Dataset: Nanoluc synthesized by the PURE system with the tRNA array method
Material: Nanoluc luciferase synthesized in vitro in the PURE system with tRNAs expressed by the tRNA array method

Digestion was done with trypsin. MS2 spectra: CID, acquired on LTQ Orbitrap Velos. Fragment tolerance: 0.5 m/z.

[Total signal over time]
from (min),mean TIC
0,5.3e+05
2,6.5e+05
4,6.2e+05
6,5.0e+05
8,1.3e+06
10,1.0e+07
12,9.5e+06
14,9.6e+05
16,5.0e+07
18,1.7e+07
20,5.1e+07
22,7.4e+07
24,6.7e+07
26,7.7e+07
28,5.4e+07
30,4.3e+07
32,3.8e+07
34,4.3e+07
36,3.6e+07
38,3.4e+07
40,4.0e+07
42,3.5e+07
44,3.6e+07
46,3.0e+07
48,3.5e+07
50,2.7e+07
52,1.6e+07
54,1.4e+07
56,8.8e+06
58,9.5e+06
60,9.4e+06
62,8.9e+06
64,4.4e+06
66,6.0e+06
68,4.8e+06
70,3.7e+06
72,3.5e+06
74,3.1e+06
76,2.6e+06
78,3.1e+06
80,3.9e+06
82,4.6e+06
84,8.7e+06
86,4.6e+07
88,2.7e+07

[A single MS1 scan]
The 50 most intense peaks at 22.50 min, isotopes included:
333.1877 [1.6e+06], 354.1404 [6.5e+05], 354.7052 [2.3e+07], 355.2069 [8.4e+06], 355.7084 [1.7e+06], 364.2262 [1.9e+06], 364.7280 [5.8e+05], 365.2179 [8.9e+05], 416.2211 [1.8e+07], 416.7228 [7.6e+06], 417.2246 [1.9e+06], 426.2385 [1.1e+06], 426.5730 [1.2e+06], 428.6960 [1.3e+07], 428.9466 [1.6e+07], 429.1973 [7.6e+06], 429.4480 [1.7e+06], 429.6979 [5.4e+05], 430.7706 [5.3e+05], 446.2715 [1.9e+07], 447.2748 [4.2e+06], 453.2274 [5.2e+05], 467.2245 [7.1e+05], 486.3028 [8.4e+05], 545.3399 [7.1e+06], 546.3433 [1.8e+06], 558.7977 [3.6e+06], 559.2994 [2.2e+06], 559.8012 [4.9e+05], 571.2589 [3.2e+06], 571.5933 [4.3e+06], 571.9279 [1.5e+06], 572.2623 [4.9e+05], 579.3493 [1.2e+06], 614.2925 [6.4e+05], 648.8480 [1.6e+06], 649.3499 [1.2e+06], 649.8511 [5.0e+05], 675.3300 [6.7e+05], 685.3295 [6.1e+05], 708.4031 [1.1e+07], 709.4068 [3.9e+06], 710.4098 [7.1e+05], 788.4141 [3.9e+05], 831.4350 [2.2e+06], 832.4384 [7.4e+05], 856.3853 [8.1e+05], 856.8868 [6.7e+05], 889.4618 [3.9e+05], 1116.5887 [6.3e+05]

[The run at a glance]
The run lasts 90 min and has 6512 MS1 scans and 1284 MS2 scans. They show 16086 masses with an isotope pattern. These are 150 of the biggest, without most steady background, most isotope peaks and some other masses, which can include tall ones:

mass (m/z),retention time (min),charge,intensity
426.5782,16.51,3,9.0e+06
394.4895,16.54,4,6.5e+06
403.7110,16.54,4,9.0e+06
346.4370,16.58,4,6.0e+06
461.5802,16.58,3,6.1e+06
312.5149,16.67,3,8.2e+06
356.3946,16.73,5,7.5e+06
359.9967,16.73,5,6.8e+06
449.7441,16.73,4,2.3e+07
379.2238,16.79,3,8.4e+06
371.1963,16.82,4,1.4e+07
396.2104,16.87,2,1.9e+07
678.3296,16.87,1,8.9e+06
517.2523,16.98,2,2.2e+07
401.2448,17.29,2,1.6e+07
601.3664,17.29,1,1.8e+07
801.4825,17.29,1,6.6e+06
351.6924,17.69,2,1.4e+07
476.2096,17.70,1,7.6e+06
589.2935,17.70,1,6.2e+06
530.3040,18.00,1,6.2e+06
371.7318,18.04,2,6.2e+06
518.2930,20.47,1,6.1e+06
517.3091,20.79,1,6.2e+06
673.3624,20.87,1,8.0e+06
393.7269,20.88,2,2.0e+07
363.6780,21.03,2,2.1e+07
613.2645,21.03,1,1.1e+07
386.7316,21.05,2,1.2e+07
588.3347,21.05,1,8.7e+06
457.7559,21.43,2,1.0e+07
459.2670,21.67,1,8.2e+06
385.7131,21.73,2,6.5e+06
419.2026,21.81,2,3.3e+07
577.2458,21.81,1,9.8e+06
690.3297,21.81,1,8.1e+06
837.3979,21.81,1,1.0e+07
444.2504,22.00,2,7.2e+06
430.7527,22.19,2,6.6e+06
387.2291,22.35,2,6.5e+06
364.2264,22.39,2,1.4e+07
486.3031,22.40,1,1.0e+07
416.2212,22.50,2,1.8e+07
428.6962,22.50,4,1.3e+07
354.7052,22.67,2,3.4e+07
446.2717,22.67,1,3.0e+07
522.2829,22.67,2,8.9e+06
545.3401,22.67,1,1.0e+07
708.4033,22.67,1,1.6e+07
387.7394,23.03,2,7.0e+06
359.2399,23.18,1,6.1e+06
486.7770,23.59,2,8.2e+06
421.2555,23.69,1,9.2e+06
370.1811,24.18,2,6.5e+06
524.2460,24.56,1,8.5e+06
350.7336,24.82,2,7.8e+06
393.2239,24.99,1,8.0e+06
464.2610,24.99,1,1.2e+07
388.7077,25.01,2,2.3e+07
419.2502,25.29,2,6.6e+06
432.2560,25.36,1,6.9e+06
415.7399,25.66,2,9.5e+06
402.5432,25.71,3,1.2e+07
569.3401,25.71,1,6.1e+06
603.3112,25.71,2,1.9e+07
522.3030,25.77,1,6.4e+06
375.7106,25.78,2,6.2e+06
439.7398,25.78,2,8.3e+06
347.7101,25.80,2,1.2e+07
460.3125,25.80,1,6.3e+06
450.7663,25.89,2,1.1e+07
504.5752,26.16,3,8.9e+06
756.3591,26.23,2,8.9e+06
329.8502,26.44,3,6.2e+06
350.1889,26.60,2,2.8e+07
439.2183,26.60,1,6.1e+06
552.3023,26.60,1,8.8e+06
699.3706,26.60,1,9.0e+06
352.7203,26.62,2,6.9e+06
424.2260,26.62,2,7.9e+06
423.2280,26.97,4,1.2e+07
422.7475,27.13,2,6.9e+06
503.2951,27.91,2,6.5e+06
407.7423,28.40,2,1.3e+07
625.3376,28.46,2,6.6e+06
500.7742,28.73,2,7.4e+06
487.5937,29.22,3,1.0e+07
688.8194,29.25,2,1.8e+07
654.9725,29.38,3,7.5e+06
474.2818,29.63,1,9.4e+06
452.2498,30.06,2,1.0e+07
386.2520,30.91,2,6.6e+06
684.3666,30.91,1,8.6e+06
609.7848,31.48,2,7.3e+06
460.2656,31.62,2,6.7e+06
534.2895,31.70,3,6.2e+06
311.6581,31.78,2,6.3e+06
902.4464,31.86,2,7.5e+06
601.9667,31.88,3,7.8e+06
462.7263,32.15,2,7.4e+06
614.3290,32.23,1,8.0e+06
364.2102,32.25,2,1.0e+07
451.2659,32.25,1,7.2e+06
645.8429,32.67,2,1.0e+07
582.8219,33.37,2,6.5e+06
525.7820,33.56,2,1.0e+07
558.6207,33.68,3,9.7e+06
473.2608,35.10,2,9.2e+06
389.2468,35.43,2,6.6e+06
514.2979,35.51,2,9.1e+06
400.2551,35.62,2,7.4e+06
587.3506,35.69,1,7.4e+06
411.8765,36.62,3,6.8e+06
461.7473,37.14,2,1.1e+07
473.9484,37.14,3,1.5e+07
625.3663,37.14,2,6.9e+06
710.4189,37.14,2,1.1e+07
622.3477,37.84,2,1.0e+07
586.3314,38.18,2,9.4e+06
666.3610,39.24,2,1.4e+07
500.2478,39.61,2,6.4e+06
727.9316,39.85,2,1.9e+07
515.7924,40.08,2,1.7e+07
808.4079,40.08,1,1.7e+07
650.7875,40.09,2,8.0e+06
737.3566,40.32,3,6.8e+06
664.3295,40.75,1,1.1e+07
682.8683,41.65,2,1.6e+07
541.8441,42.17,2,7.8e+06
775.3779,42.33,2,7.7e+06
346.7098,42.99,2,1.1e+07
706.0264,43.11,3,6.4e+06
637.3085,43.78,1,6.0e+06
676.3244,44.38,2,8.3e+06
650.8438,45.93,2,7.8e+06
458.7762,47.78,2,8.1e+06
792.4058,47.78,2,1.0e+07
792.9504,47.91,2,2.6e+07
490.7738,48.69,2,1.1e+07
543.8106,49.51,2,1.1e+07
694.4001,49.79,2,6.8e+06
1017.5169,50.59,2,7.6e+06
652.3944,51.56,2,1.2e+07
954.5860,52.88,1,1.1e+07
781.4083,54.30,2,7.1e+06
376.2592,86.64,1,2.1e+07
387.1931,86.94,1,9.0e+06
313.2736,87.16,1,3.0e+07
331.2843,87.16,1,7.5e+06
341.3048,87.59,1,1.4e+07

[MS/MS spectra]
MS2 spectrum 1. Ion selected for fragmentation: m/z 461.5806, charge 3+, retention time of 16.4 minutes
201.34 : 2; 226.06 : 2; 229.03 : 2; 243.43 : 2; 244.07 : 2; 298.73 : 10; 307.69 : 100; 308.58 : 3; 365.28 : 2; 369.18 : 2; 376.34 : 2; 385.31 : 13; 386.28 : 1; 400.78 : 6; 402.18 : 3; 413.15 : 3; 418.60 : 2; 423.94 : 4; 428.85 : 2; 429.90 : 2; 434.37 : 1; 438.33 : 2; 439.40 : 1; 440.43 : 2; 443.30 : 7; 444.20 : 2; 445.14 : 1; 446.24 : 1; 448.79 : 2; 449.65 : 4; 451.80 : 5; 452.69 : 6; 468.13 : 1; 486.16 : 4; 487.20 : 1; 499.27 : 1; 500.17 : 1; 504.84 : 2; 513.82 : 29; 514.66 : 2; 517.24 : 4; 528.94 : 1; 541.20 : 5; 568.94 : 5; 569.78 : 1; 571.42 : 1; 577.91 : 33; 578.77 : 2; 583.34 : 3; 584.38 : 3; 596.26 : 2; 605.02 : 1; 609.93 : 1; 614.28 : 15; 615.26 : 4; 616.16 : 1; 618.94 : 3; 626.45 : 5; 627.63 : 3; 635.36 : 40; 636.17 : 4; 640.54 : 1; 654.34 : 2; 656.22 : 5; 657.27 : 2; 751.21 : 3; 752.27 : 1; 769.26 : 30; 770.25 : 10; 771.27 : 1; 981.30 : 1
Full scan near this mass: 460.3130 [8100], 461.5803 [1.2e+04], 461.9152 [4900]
Proposed peptide: IDKPEADPDRVK (confidence 99%)
Peaks accounted for:
  402.18 y3
  517.24 y4
  614.28 y5
  307.69 y5++
  365.28 y6++
  400.78 y7++
  513.82 y9++
  577.91 y10++
  635.36 y11++
  229.03 b2
  583.34 b5
  769.26 b7
  385.31 b7++
  618.94 b11++
  298.73 y5-H2O++
  615.26 y5 M+1
  770.25 b7 M+1

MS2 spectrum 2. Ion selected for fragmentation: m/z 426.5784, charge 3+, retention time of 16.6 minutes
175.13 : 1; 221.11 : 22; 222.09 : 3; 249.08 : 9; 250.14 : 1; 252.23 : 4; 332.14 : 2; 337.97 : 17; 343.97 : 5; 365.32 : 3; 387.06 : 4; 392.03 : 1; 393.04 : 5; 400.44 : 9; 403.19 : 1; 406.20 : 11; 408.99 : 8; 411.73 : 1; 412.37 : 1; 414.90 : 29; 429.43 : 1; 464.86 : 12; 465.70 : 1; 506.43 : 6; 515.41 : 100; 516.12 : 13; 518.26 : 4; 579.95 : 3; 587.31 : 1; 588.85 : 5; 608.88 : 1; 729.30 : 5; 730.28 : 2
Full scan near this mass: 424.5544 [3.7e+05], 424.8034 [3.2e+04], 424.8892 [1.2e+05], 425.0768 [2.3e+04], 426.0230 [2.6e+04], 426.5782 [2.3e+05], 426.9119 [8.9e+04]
Proposed peptide: TFTAKPETVKR (confidence 99%)
Peaks accounted for:
  252.23 y4++
  729.30 y6
  365.32 y6++
  464.86 y8++
  515.41 y9++
  343.97 y9+++
  588.85 y10++
  249.08 b2
  506.43 y9-H2O++
  579.95 y10-H2O++
  221.11 a2
  730.28 y6 M+1

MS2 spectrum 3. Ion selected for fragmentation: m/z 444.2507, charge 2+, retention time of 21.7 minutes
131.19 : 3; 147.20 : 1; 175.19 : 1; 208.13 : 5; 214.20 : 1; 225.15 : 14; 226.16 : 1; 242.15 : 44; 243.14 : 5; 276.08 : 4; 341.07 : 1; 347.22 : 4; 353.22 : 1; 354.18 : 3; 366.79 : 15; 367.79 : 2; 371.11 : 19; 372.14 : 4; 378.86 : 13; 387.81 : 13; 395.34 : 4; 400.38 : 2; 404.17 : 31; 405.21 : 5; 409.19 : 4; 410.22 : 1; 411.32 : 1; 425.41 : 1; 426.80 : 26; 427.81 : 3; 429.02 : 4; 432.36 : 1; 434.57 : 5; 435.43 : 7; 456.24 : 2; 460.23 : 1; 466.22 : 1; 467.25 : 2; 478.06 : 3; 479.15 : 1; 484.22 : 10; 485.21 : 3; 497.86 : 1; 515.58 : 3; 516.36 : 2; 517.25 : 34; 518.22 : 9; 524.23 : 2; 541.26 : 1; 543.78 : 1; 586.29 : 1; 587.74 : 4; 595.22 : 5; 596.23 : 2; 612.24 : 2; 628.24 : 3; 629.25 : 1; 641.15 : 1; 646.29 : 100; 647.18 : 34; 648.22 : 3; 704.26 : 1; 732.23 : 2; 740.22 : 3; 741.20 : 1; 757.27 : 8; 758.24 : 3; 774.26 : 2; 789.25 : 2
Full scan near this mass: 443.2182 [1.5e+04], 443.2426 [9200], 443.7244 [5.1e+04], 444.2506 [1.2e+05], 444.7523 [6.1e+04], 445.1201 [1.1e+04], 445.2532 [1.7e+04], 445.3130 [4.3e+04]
Proposed peptide: LQELGATR (confidence 99%)
Peaks accounted for:
  276.08 y2
  347.22 y3
  404.17 y4
  517.25 y5
  646.29 y6
  774.26 y7
  387.81 y7++
  242.15 b2
  371.11 b3
  484.22 b4
  628.24 y6-H2O
  757.27 y7-NH3
  378.86 y7-H2O++
  225.15 b2-NH3
  354.18 b3-NH3
  467.25 b4-NH3
  595.22 b6-NH3
  372.14 b3 M+1
  405.21 y4 M+1
  485.21 b4 M+1
  518.22 y5 M+1
  596.23 b6-NH3 M+1
  647.18 y6 M+1
  758.24 y7-NH3 M+1

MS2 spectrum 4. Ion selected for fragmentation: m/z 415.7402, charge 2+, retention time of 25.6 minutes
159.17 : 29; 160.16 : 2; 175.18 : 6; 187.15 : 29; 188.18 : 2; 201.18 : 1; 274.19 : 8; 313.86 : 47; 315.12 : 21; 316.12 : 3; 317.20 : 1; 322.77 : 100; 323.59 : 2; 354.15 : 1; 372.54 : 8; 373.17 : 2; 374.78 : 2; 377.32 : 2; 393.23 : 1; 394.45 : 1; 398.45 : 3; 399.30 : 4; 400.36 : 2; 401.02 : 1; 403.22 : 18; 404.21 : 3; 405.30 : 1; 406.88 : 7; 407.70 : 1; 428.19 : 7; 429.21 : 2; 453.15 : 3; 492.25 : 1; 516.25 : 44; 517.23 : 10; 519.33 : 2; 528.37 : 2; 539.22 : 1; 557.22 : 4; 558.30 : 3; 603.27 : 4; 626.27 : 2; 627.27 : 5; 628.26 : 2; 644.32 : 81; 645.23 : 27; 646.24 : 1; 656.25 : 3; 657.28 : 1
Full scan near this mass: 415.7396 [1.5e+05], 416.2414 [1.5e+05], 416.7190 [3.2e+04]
Proposed peptide: SVQIEVR (confidence 99%)
Peaks accounted for:
  175.18 y1
  274.19 y2
  403.22 y3
  516.25 y4
  644.32 y5
  322.77 y5++
  372.54 y6++
  187.15 b2
  315.12 b3
  428.19 b4
  557.22 b5
  656.25 b6
  627.27 y5-NH3
  313.86 y5-H2O++
  159.17 a2
  406.88 prec-H2O++
  404.21 y3 M+1
  429.21 b4 M+1
  517.23 y4 M+1
  628.26 y5-NH3 M+1
  645.23 y5 M+1
  657.28 b6 M+1

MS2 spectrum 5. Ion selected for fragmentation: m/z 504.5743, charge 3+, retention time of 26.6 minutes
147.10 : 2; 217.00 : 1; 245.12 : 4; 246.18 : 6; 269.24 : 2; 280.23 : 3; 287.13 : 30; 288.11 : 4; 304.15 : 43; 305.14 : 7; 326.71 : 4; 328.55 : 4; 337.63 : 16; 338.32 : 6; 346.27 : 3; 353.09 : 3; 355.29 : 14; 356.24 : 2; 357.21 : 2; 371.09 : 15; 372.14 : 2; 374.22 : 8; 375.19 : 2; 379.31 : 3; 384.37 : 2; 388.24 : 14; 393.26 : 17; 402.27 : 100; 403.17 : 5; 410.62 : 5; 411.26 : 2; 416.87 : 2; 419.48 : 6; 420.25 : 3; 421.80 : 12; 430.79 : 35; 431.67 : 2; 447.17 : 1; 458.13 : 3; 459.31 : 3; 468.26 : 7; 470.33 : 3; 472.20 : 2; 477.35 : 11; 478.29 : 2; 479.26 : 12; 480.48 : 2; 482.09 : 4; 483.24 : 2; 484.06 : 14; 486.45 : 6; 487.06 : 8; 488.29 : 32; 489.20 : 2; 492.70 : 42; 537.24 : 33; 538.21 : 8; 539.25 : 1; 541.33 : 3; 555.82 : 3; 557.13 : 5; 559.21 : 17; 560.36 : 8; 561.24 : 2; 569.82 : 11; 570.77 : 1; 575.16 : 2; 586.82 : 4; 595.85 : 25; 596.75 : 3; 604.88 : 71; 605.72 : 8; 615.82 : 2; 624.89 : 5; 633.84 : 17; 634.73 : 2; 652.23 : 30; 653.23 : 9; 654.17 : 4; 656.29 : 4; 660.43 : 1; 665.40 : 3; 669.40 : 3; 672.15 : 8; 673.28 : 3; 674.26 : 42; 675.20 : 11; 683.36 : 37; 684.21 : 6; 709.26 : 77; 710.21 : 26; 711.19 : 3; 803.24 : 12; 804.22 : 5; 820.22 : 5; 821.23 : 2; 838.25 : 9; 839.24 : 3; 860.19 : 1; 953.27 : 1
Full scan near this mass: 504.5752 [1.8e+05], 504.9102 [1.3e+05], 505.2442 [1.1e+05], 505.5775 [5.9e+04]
Proposed peptide: FRPGTDEGDYQVK (confidence 99%)
Peaks accounted for:
  147.10 y1
  246.18 y2
  374.22 y3
  537.24 y4
  652.23 y5
  709.26 y6
  355.29 y6++
  838.25 y7
  477.35 y8++
  604.88 y11++
  304.15 b2
  458.13 b4
  559.21 b5
  674.26 b6
  337.63 b6++
  803.24 b7
  402.27 b7++
  430.79 b8++
  488.29 b9++
  569.82 b10++
  633.84 b11++
  683.36 b12++
  595.85 y11-H2O++
  287.13 b2-NH3
  656.29 b6-H2O
  393.26 b7-H2O++
  421.80 b8-H2O++
  479.26 b9-H2O++
  375.19 y3 M+1
  538.21 y4 M+1
  560.36 b5 M+1
  653.23 y5 M+1
  675.20 b6 M+1
  710.21 y6 M+1
  804.22 b7 M+1
  839.24 y7 M+1

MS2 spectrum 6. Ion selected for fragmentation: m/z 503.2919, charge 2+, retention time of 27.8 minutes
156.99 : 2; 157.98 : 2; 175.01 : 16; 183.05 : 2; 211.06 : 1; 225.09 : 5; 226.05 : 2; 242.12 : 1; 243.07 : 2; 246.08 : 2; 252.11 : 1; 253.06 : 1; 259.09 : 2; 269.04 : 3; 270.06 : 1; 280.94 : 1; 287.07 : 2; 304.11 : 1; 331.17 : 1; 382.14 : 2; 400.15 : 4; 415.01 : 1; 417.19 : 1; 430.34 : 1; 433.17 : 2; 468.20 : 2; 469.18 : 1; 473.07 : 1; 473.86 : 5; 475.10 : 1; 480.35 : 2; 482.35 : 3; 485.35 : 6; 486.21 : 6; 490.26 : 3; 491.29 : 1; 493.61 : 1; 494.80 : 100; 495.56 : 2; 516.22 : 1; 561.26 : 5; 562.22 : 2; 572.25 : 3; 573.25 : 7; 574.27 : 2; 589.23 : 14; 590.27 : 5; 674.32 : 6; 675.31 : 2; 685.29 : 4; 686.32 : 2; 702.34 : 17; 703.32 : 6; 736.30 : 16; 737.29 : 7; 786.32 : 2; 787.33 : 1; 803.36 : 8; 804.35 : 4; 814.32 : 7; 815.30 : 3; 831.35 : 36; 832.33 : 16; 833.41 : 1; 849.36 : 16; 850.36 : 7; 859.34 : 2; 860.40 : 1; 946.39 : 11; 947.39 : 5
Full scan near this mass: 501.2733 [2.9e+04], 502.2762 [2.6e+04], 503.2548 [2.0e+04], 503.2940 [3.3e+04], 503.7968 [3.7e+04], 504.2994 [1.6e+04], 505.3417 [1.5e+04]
Proposed peptide: RIYGVLER (confidence 99%)
Peaks accounted for:
  175.01 y1
  573.25 y5
  736.30 y6
  849.36 y7
  433.17 b3
  490.26 b4
  589.23 b5
  702.34 b6
  831.35 b7
  157.98 y1-NH3
  400.15 y3-NH3
  572.25 b5-NH3
  685.29 b6-NH3
  814.32 b7-NH3
  561.26 a5
  674.32 a6
  803.36 a7
  574.27 y5 M+1
  590.27 b5 M+1
  686.32 b6-NH3 M+1
  703.32 b6 M+1
  737.29 y6 M+1
  815.30 b7-NH3 M+1
  850.36 y7 M+1

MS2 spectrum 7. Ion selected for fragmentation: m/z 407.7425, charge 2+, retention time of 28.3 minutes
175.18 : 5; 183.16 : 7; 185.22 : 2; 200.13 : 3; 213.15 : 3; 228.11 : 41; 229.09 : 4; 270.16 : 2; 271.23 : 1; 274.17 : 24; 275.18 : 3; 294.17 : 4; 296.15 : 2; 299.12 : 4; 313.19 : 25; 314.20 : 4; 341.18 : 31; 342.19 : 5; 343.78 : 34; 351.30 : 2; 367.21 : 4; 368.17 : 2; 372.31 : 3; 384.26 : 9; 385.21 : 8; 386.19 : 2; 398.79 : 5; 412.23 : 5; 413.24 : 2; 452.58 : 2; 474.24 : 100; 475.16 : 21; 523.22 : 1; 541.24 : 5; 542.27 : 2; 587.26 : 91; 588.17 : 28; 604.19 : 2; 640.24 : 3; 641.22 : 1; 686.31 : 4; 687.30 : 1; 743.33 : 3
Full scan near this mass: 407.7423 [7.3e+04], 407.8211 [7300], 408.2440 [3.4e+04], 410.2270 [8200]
Proposed peptide: AGVLAEVR (confidence 99%)
Peaks accounted for:
  175.18 y1
  274.17 y2
  474.24 y4
  587.26 y5
  294.17 y5++
  686.31 y6
  343.78 y6++
  743.33 y7
  372.31 y7++
  228.11 b3
  341.18 b4
  412.23 b5
  541.24 b6
  640.24 b7
  523.22 b6-H2O
  200.13 a3
  313.19 a4
  384.26 a5
  398.79 prec-H2O++
  413.24 b5 M+1
  475.16 y4 M+1
  542.27 b6 M+1
  588.17 y5 M+1
  641.22 b7 M+1
  687.30 y6 M+1

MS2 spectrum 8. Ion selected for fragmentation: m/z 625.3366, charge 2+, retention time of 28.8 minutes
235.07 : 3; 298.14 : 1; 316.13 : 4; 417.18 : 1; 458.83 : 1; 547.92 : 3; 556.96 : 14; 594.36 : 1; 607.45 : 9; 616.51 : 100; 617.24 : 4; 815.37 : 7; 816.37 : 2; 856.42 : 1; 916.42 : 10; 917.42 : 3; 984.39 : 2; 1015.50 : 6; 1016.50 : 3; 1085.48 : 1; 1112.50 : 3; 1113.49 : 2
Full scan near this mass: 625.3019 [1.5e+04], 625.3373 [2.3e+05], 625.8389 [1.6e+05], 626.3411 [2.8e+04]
Proposed peptide: HPVTPWGVQTK (confidence 90%)
Peaks accounted for:
  815.37 y7
  916.42 y8
  1015.50 y9
  1112.50 y10
  556.96 y10++
  235.07 b2
  547.92 y10-H2O++
  316.13 b3-H2O
  417.18 b4-H2O
  856.42 b8-H2O
  984.39 b9-H2O
  1085.48 b10-H2O
  616.51 prec-H2O++
  617.24 prec-NH3++
  816.37 y7 M+1
  917.42 y8 M+1
  1016.50 y9 M+1
  1113.49 y10 M+1

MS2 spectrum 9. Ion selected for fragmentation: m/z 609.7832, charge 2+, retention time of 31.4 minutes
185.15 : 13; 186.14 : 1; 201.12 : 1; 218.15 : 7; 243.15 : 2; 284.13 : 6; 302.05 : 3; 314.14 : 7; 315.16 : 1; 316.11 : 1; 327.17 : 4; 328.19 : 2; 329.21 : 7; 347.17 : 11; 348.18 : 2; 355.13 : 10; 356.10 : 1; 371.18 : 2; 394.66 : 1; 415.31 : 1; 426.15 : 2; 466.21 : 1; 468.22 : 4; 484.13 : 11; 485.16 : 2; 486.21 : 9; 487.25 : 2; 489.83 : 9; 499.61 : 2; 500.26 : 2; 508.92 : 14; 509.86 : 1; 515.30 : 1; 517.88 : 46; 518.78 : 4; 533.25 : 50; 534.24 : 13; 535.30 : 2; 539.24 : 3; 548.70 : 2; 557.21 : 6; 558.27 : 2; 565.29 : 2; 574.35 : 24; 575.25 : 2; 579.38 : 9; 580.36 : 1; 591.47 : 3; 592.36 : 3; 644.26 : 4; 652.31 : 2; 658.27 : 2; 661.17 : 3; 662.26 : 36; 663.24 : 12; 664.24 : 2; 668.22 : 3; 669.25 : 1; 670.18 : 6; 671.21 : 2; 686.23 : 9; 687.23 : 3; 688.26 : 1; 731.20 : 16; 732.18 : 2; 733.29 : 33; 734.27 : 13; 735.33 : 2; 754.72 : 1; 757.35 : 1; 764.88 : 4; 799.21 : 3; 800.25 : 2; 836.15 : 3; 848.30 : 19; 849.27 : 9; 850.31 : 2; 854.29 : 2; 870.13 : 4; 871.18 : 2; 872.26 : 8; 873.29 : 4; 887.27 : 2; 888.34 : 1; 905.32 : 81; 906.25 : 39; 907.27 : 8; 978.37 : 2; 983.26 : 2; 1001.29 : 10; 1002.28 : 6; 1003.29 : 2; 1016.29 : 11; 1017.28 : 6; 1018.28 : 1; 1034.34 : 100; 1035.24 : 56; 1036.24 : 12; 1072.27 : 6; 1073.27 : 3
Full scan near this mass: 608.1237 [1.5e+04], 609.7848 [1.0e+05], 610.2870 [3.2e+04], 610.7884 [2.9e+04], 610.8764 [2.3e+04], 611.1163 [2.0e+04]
Proposed peptide: ALEGDAEWEAK (confidence 99%)
Peaks accounted for:
  218.15 y2
  347.17 y3
  533.25 y4
  662.26 y5
  733.29 y6
  848.30 y7
  905.32 y8
  1034.34 y9
  517.88 y9++
  574.35 y10++
  185.15 b2
  314.14 b3
  486.21 b5
  557.21 b6
  686.23 b7
  872.26 b8
  1001.29 b9
  1072.27 b10
  329.21 y3-H2O
  644.26 y5-H2O
  1016.29 y9-H2O
  468.22 b5-H2O
  539.24 b6-H2O
  668.22 b7-H2O
  487.25 b5 M+1
  534.24 y4 M+1
  558.27 b6 M+1
  663.24 y5 M+1
  669.25 b7-H2O M+1
  687.23 b7 M+1
  734.27 y6 M+1
  849.27 y7 M+1
  873.29 b8 M+1
  906.25 y8 M+1
  1002.28 b9 M+1
  1035.24 y9 M+1
  1073.27 b10 M+1

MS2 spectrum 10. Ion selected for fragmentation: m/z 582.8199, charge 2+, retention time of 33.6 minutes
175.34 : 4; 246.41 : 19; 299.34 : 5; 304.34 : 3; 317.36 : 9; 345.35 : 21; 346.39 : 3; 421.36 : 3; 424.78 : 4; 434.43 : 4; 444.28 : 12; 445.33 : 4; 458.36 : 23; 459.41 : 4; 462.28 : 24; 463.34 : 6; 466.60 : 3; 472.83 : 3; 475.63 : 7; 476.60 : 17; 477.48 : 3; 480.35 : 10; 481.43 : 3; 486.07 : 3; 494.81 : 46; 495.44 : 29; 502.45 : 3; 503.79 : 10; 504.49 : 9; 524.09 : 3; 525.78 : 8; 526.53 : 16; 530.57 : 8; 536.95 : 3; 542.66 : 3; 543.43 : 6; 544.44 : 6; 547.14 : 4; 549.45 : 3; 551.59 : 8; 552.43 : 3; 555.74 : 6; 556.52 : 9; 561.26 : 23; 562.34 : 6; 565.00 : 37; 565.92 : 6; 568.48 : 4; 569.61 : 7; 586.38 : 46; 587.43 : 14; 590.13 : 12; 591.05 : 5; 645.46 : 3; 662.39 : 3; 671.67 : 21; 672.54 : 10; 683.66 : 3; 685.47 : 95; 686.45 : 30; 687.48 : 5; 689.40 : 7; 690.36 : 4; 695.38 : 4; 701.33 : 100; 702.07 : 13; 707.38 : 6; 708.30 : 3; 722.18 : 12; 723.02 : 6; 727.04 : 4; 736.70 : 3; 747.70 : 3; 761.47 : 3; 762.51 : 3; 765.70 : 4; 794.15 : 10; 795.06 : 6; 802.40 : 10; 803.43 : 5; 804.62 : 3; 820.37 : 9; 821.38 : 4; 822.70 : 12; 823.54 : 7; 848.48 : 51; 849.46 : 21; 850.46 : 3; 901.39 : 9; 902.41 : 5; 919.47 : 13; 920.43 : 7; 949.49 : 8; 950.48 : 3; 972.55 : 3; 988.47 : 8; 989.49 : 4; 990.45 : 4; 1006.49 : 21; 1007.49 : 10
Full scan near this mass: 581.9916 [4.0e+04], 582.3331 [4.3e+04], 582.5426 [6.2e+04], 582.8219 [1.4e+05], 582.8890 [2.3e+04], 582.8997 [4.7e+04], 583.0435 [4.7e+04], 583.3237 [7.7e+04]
Proposed peptide: SAGTYVQIVAR (confidence 99%)
Peaks accounted for:
  345.35 y3
  458.36 y4
  586.38 y5
  685.47 y6
  848.48 y7
  949.49 y8
  1006.49 y9
  503.79 y9++
  480.35 b5
  707.38 b7
  820.37 b8
  919.47 b9
  990.45 b10
  494.81 y9-H2O++
  462.28 b5-H2O
  561.26 b6-H2O
  689.40 b7-H2O
  802.40 b8-H2O
  972.55 b10-H2O
  459.41 y4 M+1
  463.34 b5-H2O M+1
  481.43 b5 M+1
  562.34 b6-H2O M+1
  587.43 y5 M+1
  686.45 y6 M+1
  708.30 b7 M+1
  821.38 b8 M+1
  849.46 y7 M+1
  920.43 b9 M+1
  950.48 y8 M+1
  1007.49 y9 M+1

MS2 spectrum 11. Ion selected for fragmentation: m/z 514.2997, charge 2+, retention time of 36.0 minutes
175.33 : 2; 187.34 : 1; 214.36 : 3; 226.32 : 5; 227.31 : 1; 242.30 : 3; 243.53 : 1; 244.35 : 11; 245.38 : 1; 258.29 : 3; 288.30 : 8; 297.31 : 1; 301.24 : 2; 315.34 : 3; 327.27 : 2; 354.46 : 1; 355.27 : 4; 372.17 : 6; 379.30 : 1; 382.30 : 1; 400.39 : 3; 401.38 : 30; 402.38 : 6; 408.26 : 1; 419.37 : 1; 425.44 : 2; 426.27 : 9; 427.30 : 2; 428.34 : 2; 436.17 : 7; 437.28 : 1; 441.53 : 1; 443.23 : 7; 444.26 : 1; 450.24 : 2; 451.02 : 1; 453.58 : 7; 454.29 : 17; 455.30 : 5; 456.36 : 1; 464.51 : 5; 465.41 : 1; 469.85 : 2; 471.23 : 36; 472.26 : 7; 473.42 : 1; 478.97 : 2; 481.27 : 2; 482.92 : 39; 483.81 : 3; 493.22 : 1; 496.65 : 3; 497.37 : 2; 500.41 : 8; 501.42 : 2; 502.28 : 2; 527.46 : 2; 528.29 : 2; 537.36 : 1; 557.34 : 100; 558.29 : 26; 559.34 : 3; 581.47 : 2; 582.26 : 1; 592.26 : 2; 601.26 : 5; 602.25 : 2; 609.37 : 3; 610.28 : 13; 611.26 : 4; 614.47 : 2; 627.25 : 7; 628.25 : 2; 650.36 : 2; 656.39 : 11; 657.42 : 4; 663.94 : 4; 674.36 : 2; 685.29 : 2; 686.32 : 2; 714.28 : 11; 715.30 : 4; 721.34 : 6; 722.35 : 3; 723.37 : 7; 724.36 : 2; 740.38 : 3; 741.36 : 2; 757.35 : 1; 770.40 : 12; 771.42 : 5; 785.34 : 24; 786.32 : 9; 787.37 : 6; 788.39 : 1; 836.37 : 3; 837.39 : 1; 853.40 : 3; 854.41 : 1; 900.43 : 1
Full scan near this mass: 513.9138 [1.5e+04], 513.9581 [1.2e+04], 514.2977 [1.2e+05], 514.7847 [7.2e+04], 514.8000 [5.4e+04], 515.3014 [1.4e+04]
Proposed peptide: AGENVGVLLR (confidence 99%)
Peaks accounted for:
  288.30 y2
  401.38 y3
  500.41 y4
  557.34 y5
  656.39 y6
  770.40 y7
  258.29 b3
  372.17 b4
  471.23 b5
  627.25 b7
  740.38 b8
  853.40 b9
  454.29 b5-NH3
  609.37 b7-H2O
  610.28 b7-NH3
  723.37 b8-NH3
  836.37 b9-NH3
  402.38 y3 M+1
  455.30 b5-NH3 M+1
  472.26 b5 M+1
  501.42 y4 M+1
  558.29 y5 M+1
  611.26 b7-NH3 M+1
  628.25 b7 M+1
  657.42 y6 M+1
  724.36 b8-NH3 M+1
  741.36 b8 M+1
  771.42 y7 M+1
  837.39 b9-NH3 M+1
  854.41 b9 M+1

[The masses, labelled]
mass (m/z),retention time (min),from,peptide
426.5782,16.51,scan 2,TFTAKPETVKR
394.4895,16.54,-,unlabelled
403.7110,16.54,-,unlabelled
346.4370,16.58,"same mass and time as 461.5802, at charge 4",IDKPEADPDRVK
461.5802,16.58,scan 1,IDKPEADPDRVK
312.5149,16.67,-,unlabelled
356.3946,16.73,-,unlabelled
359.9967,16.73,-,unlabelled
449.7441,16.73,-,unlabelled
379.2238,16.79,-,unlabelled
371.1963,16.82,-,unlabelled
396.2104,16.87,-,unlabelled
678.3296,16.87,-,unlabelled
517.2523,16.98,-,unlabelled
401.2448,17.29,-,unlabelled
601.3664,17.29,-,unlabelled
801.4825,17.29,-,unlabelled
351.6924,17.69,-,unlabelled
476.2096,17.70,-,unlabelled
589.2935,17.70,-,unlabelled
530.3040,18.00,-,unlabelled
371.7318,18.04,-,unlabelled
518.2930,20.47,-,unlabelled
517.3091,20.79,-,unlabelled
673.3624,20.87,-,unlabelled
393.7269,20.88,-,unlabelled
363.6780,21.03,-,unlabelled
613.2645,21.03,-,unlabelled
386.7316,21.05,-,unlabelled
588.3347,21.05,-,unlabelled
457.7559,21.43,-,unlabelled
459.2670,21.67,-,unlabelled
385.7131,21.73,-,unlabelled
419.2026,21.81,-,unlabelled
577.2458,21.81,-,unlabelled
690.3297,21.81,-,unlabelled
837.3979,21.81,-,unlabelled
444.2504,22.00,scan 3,LQELGATR
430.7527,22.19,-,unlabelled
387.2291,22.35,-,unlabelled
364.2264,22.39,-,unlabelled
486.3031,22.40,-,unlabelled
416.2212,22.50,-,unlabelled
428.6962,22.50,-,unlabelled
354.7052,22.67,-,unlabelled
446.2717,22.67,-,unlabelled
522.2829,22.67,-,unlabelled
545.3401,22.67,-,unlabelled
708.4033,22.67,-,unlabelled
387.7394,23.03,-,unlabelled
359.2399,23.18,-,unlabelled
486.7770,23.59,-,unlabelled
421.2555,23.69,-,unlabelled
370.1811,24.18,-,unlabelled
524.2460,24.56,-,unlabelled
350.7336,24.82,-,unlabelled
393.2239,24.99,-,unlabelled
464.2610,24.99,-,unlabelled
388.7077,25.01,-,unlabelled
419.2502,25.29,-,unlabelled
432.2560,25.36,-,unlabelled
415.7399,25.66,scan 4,SVQIEVR
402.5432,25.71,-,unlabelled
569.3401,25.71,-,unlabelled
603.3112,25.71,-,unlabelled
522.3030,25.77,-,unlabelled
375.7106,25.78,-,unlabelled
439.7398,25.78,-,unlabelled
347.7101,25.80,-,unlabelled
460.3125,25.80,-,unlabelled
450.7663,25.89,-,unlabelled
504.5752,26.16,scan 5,FRPGTDEGDYQVK
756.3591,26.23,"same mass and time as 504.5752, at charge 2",FRPGTDEGDYQVK
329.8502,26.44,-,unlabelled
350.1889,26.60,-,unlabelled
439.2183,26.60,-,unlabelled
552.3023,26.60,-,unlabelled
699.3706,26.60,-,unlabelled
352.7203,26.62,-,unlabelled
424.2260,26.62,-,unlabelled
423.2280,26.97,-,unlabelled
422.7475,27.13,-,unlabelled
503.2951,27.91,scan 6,RIYGVLER
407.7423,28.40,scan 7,AGVLAEVR
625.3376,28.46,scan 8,HPVTPWGVQTK
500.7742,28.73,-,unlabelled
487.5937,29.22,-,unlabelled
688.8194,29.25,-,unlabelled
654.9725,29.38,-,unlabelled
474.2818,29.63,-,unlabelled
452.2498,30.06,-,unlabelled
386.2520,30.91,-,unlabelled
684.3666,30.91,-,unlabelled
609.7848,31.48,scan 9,ALEGDAEWEAK
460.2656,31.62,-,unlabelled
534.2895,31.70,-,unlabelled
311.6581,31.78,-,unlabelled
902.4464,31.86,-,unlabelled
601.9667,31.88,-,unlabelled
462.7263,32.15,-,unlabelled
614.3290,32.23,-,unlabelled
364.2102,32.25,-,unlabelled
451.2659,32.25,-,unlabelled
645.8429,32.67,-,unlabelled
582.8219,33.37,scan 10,SAGTYVQIVAR
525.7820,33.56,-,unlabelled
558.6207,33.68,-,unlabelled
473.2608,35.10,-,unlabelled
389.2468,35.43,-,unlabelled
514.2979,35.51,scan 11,AGENVGVLLR
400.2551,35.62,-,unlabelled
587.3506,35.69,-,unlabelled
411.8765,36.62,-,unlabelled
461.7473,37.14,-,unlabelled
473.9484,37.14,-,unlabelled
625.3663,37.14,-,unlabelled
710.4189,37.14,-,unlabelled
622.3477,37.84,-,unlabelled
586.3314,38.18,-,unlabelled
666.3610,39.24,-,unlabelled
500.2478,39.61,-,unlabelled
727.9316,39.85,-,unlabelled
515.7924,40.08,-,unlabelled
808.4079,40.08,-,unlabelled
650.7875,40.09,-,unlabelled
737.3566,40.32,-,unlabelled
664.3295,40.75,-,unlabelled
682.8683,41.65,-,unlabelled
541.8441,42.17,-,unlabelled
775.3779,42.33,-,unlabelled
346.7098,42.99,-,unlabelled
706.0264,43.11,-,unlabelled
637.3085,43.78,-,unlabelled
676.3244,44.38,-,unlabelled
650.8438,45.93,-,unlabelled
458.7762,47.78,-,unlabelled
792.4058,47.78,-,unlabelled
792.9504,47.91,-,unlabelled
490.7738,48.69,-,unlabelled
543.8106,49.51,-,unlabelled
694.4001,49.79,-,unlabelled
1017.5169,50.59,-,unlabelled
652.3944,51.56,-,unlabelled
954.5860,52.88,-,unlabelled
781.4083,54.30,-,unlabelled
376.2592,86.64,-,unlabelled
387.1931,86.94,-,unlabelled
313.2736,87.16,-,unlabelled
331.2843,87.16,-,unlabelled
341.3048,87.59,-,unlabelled